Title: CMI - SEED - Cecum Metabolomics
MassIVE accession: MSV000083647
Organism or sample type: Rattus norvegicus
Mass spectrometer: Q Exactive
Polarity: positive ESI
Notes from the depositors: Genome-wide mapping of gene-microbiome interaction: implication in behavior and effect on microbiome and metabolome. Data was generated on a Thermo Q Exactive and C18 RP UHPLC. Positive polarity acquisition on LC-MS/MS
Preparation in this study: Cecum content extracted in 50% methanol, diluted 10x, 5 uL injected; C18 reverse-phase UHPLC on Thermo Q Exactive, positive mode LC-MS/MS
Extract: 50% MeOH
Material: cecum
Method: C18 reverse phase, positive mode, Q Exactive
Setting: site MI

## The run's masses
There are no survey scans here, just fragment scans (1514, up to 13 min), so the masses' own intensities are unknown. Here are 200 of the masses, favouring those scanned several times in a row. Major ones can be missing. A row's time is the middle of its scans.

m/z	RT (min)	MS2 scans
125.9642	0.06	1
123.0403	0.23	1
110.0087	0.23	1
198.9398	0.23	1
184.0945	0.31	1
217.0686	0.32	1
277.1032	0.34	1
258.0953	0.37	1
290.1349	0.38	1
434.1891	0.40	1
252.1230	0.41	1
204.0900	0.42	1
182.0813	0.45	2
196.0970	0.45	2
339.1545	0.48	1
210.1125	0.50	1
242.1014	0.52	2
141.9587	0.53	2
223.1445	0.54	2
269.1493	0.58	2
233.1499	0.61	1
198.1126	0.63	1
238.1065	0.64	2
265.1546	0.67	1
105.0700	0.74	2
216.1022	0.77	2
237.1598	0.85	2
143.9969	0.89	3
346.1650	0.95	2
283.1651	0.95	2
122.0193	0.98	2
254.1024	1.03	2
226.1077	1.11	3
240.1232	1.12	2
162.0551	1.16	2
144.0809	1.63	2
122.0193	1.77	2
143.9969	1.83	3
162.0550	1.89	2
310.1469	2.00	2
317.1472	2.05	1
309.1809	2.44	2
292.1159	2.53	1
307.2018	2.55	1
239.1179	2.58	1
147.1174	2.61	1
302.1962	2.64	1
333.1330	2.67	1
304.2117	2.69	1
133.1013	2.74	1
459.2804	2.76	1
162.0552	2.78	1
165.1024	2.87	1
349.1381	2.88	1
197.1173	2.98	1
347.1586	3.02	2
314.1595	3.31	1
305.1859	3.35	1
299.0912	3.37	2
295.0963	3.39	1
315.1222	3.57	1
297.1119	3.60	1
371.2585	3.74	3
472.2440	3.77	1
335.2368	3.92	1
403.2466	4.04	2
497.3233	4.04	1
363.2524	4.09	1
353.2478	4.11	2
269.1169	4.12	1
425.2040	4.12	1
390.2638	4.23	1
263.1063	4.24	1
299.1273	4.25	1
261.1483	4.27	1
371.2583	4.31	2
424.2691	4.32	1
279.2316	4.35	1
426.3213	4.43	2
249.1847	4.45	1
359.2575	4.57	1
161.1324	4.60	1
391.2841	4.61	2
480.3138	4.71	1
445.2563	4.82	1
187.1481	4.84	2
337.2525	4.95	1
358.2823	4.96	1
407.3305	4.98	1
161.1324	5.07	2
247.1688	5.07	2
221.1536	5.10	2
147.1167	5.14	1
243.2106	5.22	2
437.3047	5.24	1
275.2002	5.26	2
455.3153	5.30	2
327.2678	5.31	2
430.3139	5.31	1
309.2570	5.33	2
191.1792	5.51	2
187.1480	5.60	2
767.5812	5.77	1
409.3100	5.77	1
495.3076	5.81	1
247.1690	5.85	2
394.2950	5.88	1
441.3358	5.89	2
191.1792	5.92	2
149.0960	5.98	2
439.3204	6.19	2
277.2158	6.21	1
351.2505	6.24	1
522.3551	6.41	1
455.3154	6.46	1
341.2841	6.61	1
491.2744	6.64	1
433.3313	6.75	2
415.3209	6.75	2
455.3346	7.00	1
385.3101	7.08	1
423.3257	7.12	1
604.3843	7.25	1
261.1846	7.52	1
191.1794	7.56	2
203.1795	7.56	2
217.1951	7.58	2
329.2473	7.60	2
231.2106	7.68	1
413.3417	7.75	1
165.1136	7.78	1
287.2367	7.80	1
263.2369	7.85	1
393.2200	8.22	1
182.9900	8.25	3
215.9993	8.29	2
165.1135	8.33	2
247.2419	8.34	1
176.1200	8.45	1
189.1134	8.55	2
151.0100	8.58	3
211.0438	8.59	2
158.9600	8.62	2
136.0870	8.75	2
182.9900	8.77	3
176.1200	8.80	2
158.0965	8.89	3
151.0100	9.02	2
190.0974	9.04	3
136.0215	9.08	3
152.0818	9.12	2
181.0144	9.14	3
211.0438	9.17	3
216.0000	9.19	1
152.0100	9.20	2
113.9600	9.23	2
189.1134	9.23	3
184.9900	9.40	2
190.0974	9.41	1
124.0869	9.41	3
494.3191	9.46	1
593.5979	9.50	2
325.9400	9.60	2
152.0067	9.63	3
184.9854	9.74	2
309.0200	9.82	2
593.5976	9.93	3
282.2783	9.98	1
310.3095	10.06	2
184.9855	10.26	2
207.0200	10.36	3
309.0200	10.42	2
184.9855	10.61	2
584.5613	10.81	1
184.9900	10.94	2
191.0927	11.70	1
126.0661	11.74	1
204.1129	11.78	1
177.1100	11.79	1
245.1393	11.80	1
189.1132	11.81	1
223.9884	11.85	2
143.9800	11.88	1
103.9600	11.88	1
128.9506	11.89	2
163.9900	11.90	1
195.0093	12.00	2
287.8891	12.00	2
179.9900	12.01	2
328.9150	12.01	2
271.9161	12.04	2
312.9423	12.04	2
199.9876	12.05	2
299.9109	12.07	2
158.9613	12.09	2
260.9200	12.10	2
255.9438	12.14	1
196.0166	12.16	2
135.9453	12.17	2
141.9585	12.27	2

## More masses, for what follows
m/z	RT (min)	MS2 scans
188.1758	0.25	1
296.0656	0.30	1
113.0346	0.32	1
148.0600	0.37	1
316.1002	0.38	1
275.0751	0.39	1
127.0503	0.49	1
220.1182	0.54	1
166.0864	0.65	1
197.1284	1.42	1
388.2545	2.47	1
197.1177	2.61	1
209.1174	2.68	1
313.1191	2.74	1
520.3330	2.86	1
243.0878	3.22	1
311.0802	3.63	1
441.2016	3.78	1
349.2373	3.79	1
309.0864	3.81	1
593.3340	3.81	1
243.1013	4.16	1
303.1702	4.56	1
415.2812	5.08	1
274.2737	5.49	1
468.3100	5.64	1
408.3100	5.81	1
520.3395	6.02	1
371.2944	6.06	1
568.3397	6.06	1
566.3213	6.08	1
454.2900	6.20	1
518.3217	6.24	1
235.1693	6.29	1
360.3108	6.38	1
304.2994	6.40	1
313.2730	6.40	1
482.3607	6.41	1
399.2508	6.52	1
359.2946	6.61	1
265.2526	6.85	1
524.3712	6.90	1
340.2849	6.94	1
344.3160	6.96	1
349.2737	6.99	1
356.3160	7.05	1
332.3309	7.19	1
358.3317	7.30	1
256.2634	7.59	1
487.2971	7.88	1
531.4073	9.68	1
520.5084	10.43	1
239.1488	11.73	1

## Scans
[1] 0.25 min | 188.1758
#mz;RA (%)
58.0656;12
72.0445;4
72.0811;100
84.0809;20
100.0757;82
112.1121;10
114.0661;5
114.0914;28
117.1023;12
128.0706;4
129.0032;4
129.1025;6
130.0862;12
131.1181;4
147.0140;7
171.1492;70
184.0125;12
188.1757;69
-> N1-Acetylspermidine, C9H21N3O, [M+H]+, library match (level 2). SMILES CC(=O)NCCCNCCCCN. Belongs to Organic acids and derivatives / Carboximidic acids and derivatives.
Peaks:
  58.0656 C3H8N+
  72.0445 C3H6NO+
  72.0811 C4H10N+ from *CCCCN
  84.0809 C5H10N+
  100.0757 C5H10NO+ from *CCCNC(C)=O
  112.1121 C7H14N+ loss of C2H8N2O
  114.0914 C6H12NO+ loss of C3H10N2
  117.1023 C5H13N2O+ from *NCCCNC(C)=O
  129.1025 C6H13N2O+ from *CNCCCNC(C)=O
  131.1181 C6H15N2O+ from *CNCCCNC(C)=O
  171.1492 C9H19N2O+ loss of NH3
  188.1757 C9H22N3O+ (precursor)

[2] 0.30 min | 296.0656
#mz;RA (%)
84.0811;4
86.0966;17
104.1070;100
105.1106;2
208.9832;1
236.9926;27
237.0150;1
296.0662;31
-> C8H20NO6P, seen as [M+K]+; assigned to Glycero-3-phosphocholine, C[N+](C)(C)CCOP(=O)([O-])OCC(O)CO. Class: Glycerophospholipids.
Possible structures for C8H20NO6P [M+K]+ (probability):
  Glycero-3-phosphocholine, C[N+](C)(C)CCOP(=O)([O-])OCC(O)CO (0.95)
  not listed (0.05)
Peaks:
  86.0966 C5H12N+
  104.1070 C5H14NO+ choline
  236.9926 C5H11KO6P+ from *CCOP(=O)([O-])OCC(O)CO
  296.0662 C8H20KNO6P+ (precursor)

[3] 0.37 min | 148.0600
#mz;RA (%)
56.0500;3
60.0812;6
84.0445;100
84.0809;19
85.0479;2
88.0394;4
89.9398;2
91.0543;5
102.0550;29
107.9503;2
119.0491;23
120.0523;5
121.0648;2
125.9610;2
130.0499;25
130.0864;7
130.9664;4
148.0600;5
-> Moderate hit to glutamic acid, NC(CCC(=O)O)C(=O)O; C5H9NO4 as [M+H]+. The formula is firmer than the structure. Compound class: Organic acids and derivatives / Carboxylic acids and derivatives.
Peaks:
  56.0500 C3H6N+ loss of C2H4O4
  84.0445 C4H6NO+ loss of CH2O2 + H2O
  102.0550 C4H8NO2+ loss of CH2O2
  130.0499 C5H8NO3+ loss of H2O
  148.0600 C5H10NO4+ (precursor)

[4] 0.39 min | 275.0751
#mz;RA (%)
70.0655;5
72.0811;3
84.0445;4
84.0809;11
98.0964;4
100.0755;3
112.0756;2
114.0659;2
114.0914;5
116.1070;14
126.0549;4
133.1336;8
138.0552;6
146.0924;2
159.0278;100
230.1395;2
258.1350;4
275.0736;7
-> [M+Na]+ of C10H12N4O4; best candidate, uncertain: Deoxyinosine, O=c1[nH]cnc2c1ncn2C1CC(O)C(CO)O1.
Possible structures for C10H12N4O4 [M+Na]+ (probability):
  Deoxyinosine, O=c1[nH]cnc2c1ncn2C1CC(O)C(CO)O1 (0.58)
  not listed (0.42)
Peaks:
  70.0655 C4H8N+
  84.0809 C5H10N+
  138.0552 C7H8NO2+
  159.0278 C5H4N4NaO+
  275.0736 C10H12N4NaO4+ (precursor)

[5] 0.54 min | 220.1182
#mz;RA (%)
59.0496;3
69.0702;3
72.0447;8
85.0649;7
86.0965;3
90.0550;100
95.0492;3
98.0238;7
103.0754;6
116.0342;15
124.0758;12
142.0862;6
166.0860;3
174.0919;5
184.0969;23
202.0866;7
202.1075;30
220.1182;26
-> Putatively pantothenic acid (C9H17NO5, [M+H]+): O=C(O)CCNC(=O)C(O)C(C)(C)CO. Belongs to Organic oxygen compounds / Organooxygen compounds.
Peaks:
  59.0496 C3H7O+
  69.0702 C5H9+
  72.0447 C3H6NO+
  85.0649 C5H9O+
  86.0965 C5H12N+
  90.0550 C3H8NO2+
  95.0492 C6H7O+
  98.0238 C4H4NO2+
  103.0754 C5H11O2+ from *C(O)C(C)(C)CO
  116.0342 C4H6NO3+ from *C(=O)NCCC(=O)O
  124.0758 C7H10NO+
  142.0862 C7H12NO2+ loss of C2H6O3
  166.0860 C9H12NO2+ loss of 3 H2O
  184.0969 C9H14NO3+ loss of 2 H2O
  202.1075 C9H16NO4+ loss of H2O
  220.1182 C9H18NO5+ (precursor)

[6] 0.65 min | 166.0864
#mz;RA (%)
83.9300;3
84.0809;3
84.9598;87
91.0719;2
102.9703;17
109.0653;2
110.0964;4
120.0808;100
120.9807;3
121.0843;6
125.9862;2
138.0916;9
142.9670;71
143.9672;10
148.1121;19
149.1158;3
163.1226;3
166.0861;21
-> [M+H]+ of C9H11NO2; a weak lead is Phenylalanine, NC(Cc1ccccc1)C(=O)O or something close to it. Much of the strong signal is not assigned to this ion.

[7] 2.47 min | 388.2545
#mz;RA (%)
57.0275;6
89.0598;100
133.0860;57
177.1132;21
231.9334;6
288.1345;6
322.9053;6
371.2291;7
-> [M+NH4]+ of C16H34O9, probably Octaethylene glycol, OCCOCCOCCOCCOCCOCCOCCOCCO. Class: Organooxygen compounds.
Possible structures for C16H34O9 [M+NH4]+ (probability):
  Octaethylene glycol, OCCOCCOCCOCCOCCOCCOCCOCCO (0.90)
  not listed (0.10)
Peaks:
  89.0598 C4H9O2+ from *CCOCCO
  133.0860 C6H13O3+ from *CCOCCOCCO
  371.2291 C16H35O9+ loss of NH3

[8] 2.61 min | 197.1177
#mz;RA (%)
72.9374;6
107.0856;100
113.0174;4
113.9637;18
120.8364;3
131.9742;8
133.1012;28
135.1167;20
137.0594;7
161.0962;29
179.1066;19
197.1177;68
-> Tentative: Loliolide (C11H16O3, [M+H]+), C1=C2C(C)(C)CC(O)CC2(C)OC1=O, or a close isomer. Compound class: Organoheterocyclic compounds / Benzofurans.
Peaks:
  107.0856 C8H11+ loss of C3H6O3
  133.1012 C10H13+ loss of CH2O2 + H2O
  135.1167 C10H15+ loss of CH2O3
  137.0594 C8H9O2+ loss of C3H8O
  161.0962 C11H13O+ loss of 2 H2O
  179.1066 C11H15O2+ loss of H2O
  197.1177 C11H17O3+ (precursor)

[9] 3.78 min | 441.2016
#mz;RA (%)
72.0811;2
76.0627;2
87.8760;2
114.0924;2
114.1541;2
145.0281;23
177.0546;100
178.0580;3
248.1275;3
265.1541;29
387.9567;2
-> Tentative: Diferuloyl putrescine (C24H28N2O6, [M+H]+), COc1cc(C=CC(=O)NCCCCNC(=O)C=Cc2ccc(O)c(OC)c2)ccc1O, or a close isomer. Class: Phenols.
Peaks:
  145.0281 C9H5O2+
  177.0546 C10H9O3+
  248.1275 C14H18NO3+
  265.1541 C14H21N2O3+

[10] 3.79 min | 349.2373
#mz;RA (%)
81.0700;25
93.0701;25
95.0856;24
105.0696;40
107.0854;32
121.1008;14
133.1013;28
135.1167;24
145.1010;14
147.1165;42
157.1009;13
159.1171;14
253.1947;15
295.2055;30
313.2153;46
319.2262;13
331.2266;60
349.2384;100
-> [M+H]+ of C21H32O4; a weak lead is Alfadolone, CC12CC(=O)C3C(CCC4CC(O)CCC43C)C1CCC2C(=O)CO or something close to it.
Possible structures for C21H32O4 [M+H]+ (probability):
  Alfadolone, CC12CC(=O)C3C(CCC4CC(O)CCC43C)C1CCC2C(=O)CO (0.46)
  CC(=O)C1(O)CCC2C3CCC4CC(O)CCC4(C)C3C(=O)CC21C (0.20)
  CC(=O)C1CCC2C3CCC4CC(O)C(O)CC4(C)C3C(=O)CC12C (0.07)
  not listed (0.27)
Peaks:
  81.0700 C6H9+
  93.0701 C7H9+
  95.0856 C7H11+
  105.0696 C8H9+
  107.0854 C8H11+
  121.1008 C9H13+
  133.1013 C10H13+
  135.1167 C10H15+
  145.1010 C11H13+
  147.1165 C11H15+
  157.1009 C12H13+
  159.1171 C12H15+
  253.1947 C19H25+
  295.2055 C21H27O+ loss of 3 H2O
  313.2153 C21H29O2+ loss of 2 H2O
  319.2262 C20H31O3+ loss of CH2O
  331.2266 C21H31O3+ loss of H2O
  349.2384 C21H33O4+ (precursor)

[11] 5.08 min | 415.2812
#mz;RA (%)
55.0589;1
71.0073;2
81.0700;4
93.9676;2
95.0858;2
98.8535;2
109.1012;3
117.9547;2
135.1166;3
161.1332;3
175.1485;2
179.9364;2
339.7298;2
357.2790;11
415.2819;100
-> [M+Na]+ of C24H40O4; a weak lead is Deoxycholic acid, CC(CCC(=O)O)C1CCC2C3CCC4CC(O)CCC4(C)C3CC(O)C12C or something close to it. Class: Steroids and steroid derivatives.
Possible structures for C24H40O4 [M+Na]+ (probability):
  Deoxycholic acid, CC(CCC(=O)O)C1CCC2C3CCC4CC(O)CCC4(C)C3CC(O)C12C (0.11)
  Hyodeoxycholic acid, CC(CCC(=O)O)C1CCC2C3CC(O)C4CC(O)CCC4(C)C3CCC12C (0.08)
  Avideoxycholic acid, CC(CCC(=O)O)C1C(O)CC2C3CCC4CC(O)CCC4(C)C3CCC21C (0.08)
  2beta,3alpha-Dihydroxy-5beta-cholan-24-oic Acid, CC(CCC(=O)O)C1CCC2C3CCC4CC(O)C(O)CC4(C)C3CCC12C (0.05)
  CC(CCC(=O)O)C1CCC2C3C(O)C(O)C4CCCCC4(C)C3CCC12C (0.05)
  not listed (0.63)
Peaks:
  81.0700 C6H9+
  95.0858 C7H11+
  109.1012 C8H13+
  135.1166 C10H15+
  161.1332 C12H17+
  175.1485 C13H19+
  357.2790 C24H37O2+
  415.2819 C24H40NaO4+ (precursor)

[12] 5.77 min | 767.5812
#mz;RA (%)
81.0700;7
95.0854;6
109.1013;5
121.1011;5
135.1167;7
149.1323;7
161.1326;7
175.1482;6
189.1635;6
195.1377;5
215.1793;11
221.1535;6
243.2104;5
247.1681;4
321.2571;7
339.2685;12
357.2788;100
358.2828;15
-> [M+H]+ of C48H78O7; a weak lead is CC(CCC(=O)OC1CCC2(C)C(CCC3C2CC(O)C2(C)C(C(C)CCC(=O)O)CCC32)C1)C1CCC2C3CCC4CC(O)CCC4(C)C3CC(O)C12C or something close to it. Class: Steroids and steroid derivatives.
Peaks:
  81.0700 C6H9+
  95.0854 C7H11+
  109.1013 C8H13+
  121.1011 C9H13+
  135.1167 C10H15+
  149.1323 C11H17+
  161.1326 C12H17+
  175.1482 C13H19+
  189.1635 C14H21+
  195.1377 C12H19O2+
  215.1793 C16H23+
  221.1535 C14H21O2+
  243.2104 C18H27+
  321.2571 C24H33+
  339.2685 C24H35O+
  357.2788 C24H37O2+

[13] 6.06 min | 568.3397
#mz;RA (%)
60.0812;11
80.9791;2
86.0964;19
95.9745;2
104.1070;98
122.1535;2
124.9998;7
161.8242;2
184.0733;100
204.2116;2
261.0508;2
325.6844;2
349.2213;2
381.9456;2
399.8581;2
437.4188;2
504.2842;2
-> [M+H]+ of LPC 22:6, C30H50NO7P (rule-based lipid annotation).
Peaks:
  60.0812 C3H10N+
  86.0964 C5H12N+
  104.1070 C5H14NO+
  124.9998 C2H6O4P+
  184.0733 C5H15NO4P+

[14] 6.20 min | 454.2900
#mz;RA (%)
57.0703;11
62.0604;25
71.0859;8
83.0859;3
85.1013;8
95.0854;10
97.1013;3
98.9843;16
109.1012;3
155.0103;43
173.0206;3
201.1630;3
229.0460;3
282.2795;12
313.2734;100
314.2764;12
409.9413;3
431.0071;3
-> A weak lead: LPE 16:0, C21H44NO7P, [M+H]+.
Peaks:
  57.0703 C4H9+
  62.0604 C2H8NO+
  71.0859 C5H11+
  85.1013 C6H13+
  95.0854 C7H11+
  98.9843 H4O4P+
  155.0103 C3H8O5P+
  282.2795 C18H36NO+
  313.2734 C19H37O3+

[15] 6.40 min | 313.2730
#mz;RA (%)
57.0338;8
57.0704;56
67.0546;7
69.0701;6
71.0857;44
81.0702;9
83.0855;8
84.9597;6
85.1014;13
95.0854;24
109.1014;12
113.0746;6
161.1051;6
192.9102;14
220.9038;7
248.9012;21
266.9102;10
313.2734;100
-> Likely the lipid MG 16:0 (C19H38O4, [M+H-H2O]+).
Peaks:
  57.0338 C3H5O+
  57.0704 C4H9+
  67.0546 C5H7+
  69.0701 C5H9+
  71.0857 C5H11+
  81.0702 C6H9+
  83.0855 C6H11+
  85.1014 C6H13+
  95.0854 C7H11+
  109.1014 C8H13+
  313.2734 C19H37O3+ (precursor)

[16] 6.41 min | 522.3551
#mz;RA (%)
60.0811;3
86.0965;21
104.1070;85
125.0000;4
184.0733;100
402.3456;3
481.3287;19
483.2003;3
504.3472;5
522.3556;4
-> LPC 18:1, C26H52NO7P, [M+H]+; lysophosphatidylcholine by its class-specific fragments.
Peaks:
  86.0965 C5H12N+
  104.1070 C5H14NO+
  125.0000 C2H6O4P+
  184.0733 C5H15NO4P+
  481.3287 C24H50O7P+ loss of C2H3N
  504.3472 C26H51NO6P+ loss of H2O
  522.3556 C26H53NO7P+ (precursor)

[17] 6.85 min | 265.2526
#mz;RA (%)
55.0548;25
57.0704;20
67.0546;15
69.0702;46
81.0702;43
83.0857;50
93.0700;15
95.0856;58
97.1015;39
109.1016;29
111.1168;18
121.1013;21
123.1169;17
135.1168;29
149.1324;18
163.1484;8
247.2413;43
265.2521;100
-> [M+H-H2O]+ of FA 18:1, C18H34O2; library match, given at the level the spectrum supports. Compound class: fatty acid.
Peaks:
  55.0548 C4H7+
  57.0704 C4H9+
  67.0546 C5H7+
  69.0702 C5H9+
  81.0702 C6H9+
  83.0857 C6H11+
  93.0700 C7H9+
  95.0856 C7H11+
  97.1015 C7H13+
  109.1016 C8H13+
  111.1168 C8H15+
  121.1013 C9H13+
  123.1169 C9H15+
  135.1168 C10H15+
  149.1324 C11H17+
  163.1484 C12H19+
  247.2413 C18H31+ loss of H2O
  265.2521 C18H33O+ (precursor)

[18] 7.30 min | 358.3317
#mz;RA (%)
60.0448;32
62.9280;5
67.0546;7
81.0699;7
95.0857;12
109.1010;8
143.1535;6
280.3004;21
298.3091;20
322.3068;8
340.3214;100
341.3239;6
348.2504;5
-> [M+H]+ of Cer 21:0;O2, C21H43NO3.
Peaks:
  60.0448 C2H6NO+
  67.0546 C5H7+
  81.0699 C6H9+
  95.0857 C7H11+
  109.1010 C8H13+
  280.3004 C19H38N+ loss of C2H6O3
  340.3214 C21H42NO2+ loss of H2O

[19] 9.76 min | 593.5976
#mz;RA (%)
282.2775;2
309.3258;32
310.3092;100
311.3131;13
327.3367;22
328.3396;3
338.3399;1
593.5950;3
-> Likely CCCCCCCCCCCCCCCCCC(=O)NCCNC(=O)CCCCCCCCCCCCCCCCC or a close isomer (C38H76N2O2, [M+H]+). Class: Fatty Acyls.
Peaks:
  309.3258 C20H41N2+
  310.3092 C20H40NO+
  327.3367 C20H43N2O+
  593.5950 C38H77N2O2+ (precursor)

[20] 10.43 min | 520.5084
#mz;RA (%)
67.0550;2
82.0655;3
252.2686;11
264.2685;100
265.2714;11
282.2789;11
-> The fragments point to ceramide: Cer 18:1;O2/16:0, C34H67NO3, [M+H-H2O]+.
Peaks:
  252.2686 C17H34N+
  264.2685 C18H34N+
  282.2789 C18H36NO+

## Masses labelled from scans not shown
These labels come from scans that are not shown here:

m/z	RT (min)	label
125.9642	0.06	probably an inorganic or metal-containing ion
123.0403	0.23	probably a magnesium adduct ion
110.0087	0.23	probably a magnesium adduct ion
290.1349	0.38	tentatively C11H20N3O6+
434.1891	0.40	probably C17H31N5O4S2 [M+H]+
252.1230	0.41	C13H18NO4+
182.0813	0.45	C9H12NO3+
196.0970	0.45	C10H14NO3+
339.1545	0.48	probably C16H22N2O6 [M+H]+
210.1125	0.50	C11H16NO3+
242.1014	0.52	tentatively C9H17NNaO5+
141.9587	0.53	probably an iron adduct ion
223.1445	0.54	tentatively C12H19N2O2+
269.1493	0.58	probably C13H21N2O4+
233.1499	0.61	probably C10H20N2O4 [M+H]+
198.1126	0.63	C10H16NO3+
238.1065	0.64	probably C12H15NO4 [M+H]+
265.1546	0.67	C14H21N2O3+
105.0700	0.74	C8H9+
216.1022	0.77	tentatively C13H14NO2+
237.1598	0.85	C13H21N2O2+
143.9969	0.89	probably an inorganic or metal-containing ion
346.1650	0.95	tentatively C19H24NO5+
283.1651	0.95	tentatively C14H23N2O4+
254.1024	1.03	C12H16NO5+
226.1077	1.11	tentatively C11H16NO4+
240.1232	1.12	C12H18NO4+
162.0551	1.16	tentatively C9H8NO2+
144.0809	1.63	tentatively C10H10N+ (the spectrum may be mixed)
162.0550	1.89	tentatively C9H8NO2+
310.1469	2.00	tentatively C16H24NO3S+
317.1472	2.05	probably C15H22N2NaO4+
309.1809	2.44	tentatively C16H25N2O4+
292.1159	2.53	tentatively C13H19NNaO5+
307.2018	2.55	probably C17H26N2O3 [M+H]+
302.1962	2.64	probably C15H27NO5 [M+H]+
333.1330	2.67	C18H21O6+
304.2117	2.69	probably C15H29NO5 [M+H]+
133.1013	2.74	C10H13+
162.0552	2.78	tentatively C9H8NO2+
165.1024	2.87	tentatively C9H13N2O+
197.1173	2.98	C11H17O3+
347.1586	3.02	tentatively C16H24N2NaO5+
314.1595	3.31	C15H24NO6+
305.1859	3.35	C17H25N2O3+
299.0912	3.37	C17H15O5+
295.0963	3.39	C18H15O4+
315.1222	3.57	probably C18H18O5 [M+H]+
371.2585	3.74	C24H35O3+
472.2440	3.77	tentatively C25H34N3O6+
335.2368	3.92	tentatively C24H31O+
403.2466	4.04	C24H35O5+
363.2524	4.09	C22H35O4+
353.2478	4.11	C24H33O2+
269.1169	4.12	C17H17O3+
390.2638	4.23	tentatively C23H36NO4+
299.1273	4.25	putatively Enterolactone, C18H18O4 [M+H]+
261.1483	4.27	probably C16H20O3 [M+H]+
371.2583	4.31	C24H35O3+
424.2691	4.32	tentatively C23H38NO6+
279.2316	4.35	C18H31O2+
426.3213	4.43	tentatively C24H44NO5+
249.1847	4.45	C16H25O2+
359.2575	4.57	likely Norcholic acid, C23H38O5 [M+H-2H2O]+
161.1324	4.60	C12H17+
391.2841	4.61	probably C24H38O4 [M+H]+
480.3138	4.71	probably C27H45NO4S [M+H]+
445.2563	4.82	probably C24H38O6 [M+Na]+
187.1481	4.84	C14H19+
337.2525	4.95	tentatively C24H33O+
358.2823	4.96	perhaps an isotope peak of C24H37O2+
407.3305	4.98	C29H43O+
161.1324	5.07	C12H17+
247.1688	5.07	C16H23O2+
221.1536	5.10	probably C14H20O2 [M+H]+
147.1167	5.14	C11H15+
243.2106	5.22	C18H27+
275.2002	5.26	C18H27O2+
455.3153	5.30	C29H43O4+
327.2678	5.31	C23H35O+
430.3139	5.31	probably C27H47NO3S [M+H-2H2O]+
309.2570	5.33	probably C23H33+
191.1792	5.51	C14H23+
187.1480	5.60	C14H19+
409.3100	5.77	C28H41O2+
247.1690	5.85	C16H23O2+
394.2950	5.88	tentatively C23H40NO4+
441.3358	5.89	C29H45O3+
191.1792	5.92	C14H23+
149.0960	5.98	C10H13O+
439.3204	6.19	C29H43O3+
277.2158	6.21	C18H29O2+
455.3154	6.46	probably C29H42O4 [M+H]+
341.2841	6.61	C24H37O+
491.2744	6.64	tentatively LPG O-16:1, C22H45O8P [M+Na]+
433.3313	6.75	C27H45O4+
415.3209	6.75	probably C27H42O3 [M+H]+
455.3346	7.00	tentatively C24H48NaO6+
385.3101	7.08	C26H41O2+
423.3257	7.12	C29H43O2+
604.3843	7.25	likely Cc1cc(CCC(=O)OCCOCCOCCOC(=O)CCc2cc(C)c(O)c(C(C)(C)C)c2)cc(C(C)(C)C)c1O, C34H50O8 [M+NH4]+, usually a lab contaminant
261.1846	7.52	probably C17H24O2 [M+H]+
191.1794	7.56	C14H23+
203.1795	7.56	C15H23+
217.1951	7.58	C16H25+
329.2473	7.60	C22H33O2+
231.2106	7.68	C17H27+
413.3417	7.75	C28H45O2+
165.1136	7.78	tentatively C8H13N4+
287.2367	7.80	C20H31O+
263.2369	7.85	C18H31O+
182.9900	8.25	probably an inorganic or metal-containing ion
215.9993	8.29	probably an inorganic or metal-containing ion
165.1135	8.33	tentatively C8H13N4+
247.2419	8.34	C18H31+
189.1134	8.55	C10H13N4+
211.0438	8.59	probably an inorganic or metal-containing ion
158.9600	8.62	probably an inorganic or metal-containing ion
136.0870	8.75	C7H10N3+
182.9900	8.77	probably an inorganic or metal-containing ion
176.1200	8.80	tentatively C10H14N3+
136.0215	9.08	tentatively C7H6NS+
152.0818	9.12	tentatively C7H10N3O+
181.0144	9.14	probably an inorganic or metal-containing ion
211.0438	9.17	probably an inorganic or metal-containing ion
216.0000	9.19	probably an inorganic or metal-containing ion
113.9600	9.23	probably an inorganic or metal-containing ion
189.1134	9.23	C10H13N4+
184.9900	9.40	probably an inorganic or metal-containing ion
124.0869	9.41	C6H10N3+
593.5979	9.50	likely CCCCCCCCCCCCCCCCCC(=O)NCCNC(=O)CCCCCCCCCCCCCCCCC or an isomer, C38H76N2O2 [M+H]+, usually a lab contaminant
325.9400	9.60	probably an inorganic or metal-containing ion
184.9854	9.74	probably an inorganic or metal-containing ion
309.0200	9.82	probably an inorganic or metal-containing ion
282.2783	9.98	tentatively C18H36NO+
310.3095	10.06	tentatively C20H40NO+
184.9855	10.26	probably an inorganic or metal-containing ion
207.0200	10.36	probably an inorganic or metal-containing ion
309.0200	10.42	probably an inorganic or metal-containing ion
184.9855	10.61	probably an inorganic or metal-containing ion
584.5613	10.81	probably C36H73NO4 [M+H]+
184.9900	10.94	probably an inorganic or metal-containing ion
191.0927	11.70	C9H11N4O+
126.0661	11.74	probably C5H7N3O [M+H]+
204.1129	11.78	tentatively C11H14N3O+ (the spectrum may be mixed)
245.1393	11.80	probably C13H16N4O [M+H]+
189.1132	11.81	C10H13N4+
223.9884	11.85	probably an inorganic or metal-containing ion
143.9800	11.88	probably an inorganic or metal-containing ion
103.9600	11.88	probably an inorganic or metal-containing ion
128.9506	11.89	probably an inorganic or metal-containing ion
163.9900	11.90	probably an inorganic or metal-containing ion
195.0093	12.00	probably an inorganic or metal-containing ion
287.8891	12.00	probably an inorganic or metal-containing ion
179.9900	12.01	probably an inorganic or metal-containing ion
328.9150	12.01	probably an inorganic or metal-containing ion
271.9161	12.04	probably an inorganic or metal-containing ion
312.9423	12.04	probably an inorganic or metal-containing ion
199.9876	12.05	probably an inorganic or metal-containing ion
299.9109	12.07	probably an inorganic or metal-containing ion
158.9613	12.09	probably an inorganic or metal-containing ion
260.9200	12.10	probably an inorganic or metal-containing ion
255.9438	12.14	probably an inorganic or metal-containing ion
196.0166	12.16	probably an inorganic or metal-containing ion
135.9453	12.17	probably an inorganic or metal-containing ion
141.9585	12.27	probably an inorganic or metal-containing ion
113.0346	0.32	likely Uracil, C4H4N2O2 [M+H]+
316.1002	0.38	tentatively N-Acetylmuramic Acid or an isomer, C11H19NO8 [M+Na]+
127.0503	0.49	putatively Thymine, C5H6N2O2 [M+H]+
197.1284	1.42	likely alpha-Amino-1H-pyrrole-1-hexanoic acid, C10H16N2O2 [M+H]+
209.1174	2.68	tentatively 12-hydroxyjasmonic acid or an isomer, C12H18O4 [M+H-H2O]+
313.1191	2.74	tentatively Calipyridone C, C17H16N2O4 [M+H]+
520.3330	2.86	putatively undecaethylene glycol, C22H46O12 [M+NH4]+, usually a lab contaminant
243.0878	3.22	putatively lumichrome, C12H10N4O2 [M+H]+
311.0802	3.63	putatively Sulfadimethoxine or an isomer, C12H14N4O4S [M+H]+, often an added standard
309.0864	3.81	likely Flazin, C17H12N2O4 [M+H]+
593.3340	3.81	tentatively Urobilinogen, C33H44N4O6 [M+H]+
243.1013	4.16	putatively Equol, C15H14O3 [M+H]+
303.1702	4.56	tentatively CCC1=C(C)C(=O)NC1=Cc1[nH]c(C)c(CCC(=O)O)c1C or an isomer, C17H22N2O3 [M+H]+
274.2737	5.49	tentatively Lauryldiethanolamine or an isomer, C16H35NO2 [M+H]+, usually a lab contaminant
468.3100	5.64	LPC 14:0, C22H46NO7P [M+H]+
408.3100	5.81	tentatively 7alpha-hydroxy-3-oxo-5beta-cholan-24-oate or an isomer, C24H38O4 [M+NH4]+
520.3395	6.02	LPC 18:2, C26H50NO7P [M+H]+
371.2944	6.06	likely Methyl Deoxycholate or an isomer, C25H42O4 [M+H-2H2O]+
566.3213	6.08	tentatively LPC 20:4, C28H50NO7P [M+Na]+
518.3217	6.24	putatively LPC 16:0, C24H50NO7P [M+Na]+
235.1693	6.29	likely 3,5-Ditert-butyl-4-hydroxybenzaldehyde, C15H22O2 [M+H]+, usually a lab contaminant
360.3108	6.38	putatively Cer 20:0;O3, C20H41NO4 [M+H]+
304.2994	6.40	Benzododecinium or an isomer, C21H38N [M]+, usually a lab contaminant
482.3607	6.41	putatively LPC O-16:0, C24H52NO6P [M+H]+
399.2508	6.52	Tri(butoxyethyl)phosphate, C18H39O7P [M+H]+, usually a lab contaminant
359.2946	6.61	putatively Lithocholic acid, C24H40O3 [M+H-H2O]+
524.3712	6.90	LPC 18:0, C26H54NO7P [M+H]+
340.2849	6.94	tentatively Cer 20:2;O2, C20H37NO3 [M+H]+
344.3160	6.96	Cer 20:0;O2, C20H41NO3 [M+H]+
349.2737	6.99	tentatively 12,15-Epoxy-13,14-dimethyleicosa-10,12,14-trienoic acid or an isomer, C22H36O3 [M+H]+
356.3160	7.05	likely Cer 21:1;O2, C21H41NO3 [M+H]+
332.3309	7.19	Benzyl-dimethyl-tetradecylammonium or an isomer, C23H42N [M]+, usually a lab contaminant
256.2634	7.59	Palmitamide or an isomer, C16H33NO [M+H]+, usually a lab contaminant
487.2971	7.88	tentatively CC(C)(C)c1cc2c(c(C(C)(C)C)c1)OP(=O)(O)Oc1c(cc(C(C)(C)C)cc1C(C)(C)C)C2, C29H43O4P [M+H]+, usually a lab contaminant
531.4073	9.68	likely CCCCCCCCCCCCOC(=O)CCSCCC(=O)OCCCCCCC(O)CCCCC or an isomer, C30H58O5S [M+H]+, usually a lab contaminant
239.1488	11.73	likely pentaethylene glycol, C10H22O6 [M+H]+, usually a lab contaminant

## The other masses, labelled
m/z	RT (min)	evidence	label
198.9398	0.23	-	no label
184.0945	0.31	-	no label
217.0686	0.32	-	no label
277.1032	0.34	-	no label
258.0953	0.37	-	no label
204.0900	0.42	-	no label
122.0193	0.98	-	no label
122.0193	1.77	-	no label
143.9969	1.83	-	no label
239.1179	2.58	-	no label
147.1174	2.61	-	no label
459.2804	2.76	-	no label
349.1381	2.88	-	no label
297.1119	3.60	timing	probably [M+H-H2O]+ of the molecule that gives 315.1222 (C18H18O5)
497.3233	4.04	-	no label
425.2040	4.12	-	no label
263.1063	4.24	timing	probably [M+H-2H2O]+ of the molecule that gives 299.1273 (putatively Enterolactone)
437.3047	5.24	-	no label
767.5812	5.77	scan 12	tentatively CC(CCC(=O)OC1CCC2(C)C(CCC3C2CC(O)C2(C)C(C(C)CCC(=O)O)CCC32)C1)C1CCC2C3CCC4CC(O)CCC4(C)C3CC(O)C12C or an isomer, C48H78O7 [M+H]+
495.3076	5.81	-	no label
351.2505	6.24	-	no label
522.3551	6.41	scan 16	LPC 18:1, C26H52NO7P [M+H]+
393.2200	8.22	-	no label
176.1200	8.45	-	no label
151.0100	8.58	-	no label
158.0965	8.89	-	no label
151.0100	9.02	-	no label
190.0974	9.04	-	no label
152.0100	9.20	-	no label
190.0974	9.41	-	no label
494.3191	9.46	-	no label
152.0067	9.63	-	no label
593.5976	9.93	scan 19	likely CCCCCCCCCCCCCCCCCC(=O)NCCNC(=O)CCCCCCCCCCCCCCCCC or an isomer, C38H76N2O2 [M+H]+, usually a lab contaminant
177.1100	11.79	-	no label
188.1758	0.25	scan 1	putatively N1-Acetylspermidine, C9H21N3O [M+H]+
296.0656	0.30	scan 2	Glycero-3-phosphocholine, C8H20NO6P [M+K]+
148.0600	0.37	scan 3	tentatively glutamic acid or an isomer, C5H9NO4 [M+H]+
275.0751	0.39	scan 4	tentatively Deoxyinosine, C10H12N4O4 [M+Na]+
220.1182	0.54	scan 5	putatively pantothenic acid, C9H17NO5 [M+H]+
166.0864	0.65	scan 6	tentatively Phenylalanine or an isomer, C9H11NO2 [M+H]+ (the spectrum may be mixed)
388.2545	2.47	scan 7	likely Octaethylene glycol, C16H34O9 [M+NH4]+, usually a lab contaminant
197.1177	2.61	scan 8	tentatively Loliolide or an isomer, C11H16O3 [M+H]+
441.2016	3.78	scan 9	tentatively Diferuloyl putrescine or an isomer, C24H28N2O6 [M+H]+
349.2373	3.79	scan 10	tentatively Alfadolone or an isomer, C21H32O4 [M+H]+
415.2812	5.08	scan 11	tentatively Deoxycholic acid or an isomer, C24H40O4 [M+Na]+
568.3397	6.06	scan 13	LPC 22:6, C30H50NO7P [M+H]+
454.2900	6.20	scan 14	tentatively LPE 16:0, C21H44NO7P [M+H]+
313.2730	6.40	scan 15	likely MG 16:0, C19H38O4 [M+H-H2O]+
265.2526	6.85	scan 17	putatively FA 18:1, C18H34O2 [M+H-H2O]+
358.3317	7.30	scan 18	Cer 21:0;O2, C21H43NO3 [M+H]+
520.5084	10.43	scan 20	Cer 18:1;O2/16:0, C34H67NO3 [M+H-H2O]+

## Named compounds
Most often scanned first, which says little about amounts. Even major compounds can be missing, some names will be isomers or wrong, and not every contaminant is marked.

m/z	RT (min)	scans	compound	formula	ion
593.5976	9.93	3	likely CCCCCCCCCCCCCCCCCC(=O)NCCNC(=O)CCCCCCCCCCCCCCCCC or an isomer, usually a lab contaminant	C38H76N2O2	[M+H]+
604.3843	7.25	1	likely Cc1cc(CCC(=O)OCCOCCOCCOC(=O)CCc2cc(C)c(O)c(C(C)(C)C)c2)cc(C(C)(C)C)c1O, usually a lab contaminant	C34H50O8	[M+NH4]+
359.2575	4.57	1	likely Norcholic acid	C23H38O5	[M+H-2H2O]+
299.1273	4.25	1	putatively Enterolactone	C18H18O4	[M+H]+
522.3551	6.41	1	LPC 18:1	C26H52NO7P	[M+H]+
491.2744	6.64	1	tentatively LPG O-16:1	C22H45O8P	[M+Na]+
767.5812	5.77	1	tentatively CC(CCC(=O)OC1CCC2(C)C(CCC3C2CC(O)C2(C)C(C(C)CCC(=O)O)CCC32)C1)C1CCC2C3CCC4CC(O)CCC4(C)C3CC(O)C12C or an isomer	C48H78O7	[M+H]+
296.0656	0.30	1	Glycero-3-phosphocholine	C8H20NO6P	[M+K]+
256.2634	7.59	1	Palmitamide or an isomer, usually a lab contaminant	C16H33NO	[M+H]+
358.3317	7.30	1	Cer 21:0;O2	C21H43NO3	[M+H]+
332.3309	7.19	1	Benzyl-dimethyl-tetradecylammonium or an isomer, usually a lab contaminant	C23H42N	[M]+
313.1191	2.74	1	tentatively Calipyridone C	C17H16N2O4	[M+H]+
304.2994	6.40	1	Benzododecinium or an isomer, usually a lab contaminant	C21H38N	[M]+
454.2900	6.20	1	tentatively LPE 16:0	C21H44NO7P	[M+H]+
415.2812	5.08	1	tentatively Deoxycholic acid or an isomer	C24H40O4	[M+Na]+
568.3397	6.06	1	LPC 22:6	C30H50NO7P	[M+H]+
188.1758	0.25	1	putatively N1-Acetylspermidine	C9H21N3O	[M+H]+
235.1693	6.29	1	likely 3,5-Ditert-butyl-4-hydroxybenzaldehyde, usually a lab contaminant	C15H22O2	[M+H]+
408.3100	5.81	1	tentatively 7alpha-hydroxy-3-oxo-5beta-cholan-24-oate or an isomer	C24H38O4	[M+NH4]+
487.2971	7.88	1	tentatively CC(C)(C)c1cc2c(c(C(C)(C)C)c1)OP(=O)(O)Oc1c(cc(C(C)(C)C)cc1C(C)(C)C)C2, usually a lab contaminant	C29H43O4P	[M+H]+
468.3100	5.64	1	LPC 14:0	C22H46NO7P	[M+H]+
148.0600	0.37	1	tentatively glutamic acid or an isomer	C5H9NO4	[M+H]+
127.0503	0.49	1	putatively Thymine	C5H6N2O2	[M+H]+
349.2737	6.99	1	tentatively 12,15-Epoxy-13,14-dimethyleicosa-10,12,14-trienoic acid or an isomer	C22H36O3	[M+H]+
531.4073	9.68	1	likely CCCCCCCCCCCCOC(=O)CCSCCC(=O)OCCCCCCC(O)CCCCC or an isomer, usually a lab contaminant	C30H58O5S	[M+H]+
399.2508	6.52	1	Tri(butoxyethyl)phosphate, usually a lab contaminant	C18H39O7P	[M+H]+
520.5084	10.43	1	Cer 18:1;O2/16:0	C34H67NO3	[M+H-H2O]+
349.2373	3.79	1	tentatively Alfadolone or an isomer	C21H32O4	[M+H]+
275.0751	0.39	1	tentatively Deoxyinosine	C10H12N4O4	[M+Na]+
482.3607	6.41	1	putatively LPC O-16:0	C24H52NO6P	[M+H]+
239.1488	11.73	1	likely pentaethylene glycol, usually a lab contaminant	C10H22O6	[M+H]+
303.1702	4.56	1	tentatively CCC1=C(C)C(=O)NC1=Cc1[nH]c(C)c(CCC(=O)O)c1C or an isomer	C17H22N2O3	[M+H]+
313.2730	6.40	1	likely MG 16:0	C19H38O4	[M+H-H2O]+
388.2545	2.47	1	likely Octaethylene glycol, usually a lab contaminant	C16H34O9	[M+NH4]+
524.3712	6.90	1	LPC 18:0	C26H54NO7P	[M+H]+
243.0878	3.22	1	putatively lumichrome	C12H10N4O2	[M+H]+
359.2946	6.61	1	putatively Lithocholic acid	C24H40O3	[M+H-H2O]+
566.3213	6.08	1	tentatively LPC 20:4	C28H50NO7P	[M+Na]+
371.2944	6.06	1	likely Methyl Deoxycholate or an isomer	C25H42O4	[M+H-2H2O]+
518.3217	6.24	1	putatively LPC 16:0	C24H50NO7P	[M+Na]+
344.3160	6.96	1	Cer 20:0;O2	C20H41NO3	[M+H]+
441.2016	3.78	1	tentatively Diferuloyl putrescine or an isomer	C24H28N2O6	[M+H]+
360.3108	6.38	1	putatively Cer 20:0;O3	C20H41NO4	[M+H]+
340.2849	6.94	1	tentatively Cer 20:2;O2	C20H37NO3	[M+H]+
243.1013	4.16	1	putatively Equol	C15H14O3	[M+H]+
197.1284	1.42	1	likely alpha-Amino-1H-pyrrole-1-hexanoic acid	C10H16N2O2	[M+H]+
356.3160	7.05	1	likely Cer 21:1;O2	C21H41NO3	[M+H]+
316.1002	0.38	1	tentatively N-Acetylmuramic Acid or an isomer	C11H19NO8	[M+Na]+
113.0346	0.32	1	likely Uracil	C4H4N2O2	[M+H]+
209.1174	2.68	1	tentatively 12-hydroxyjasmonic acid or an isomer	C12H18O4	[M+H-H2O]+
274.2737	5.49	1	tentatively Lauryldiethanolamine or an isomer, usually a lab contaminant	C16H35NO2	[M+H]+
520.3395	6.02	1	LPC 18:2	C26H50NO7P	[M+H]+
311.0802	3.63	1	putatively Sulfadimethoxine or an isomer, often an added standard	C12H14N4O4S	[M+H]+
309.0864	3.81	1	likely Flazin	C17H12N2O4	[M+H]+
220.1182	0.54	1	putatively pantothenic acid	C9H17NO5	[M+H]+
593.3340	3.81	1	tentatively Urobilinogen	C33H44N4O6	[M+H]+
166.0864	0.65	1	tentatively Phenylalanine or an isomer (the spectrum may be mixed)	C9H11NO2	[M+H]+
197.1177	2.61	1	tentatively Loliolide or an isomer	C11H16O3	[M+H]+
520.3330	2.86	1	putatively undecaethylene glycol, usually a lab contaminant	C22H46O12	[M+NH4]+
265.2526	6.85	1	putatively FA 18:1	C18H34O2	[M+H-H2O]+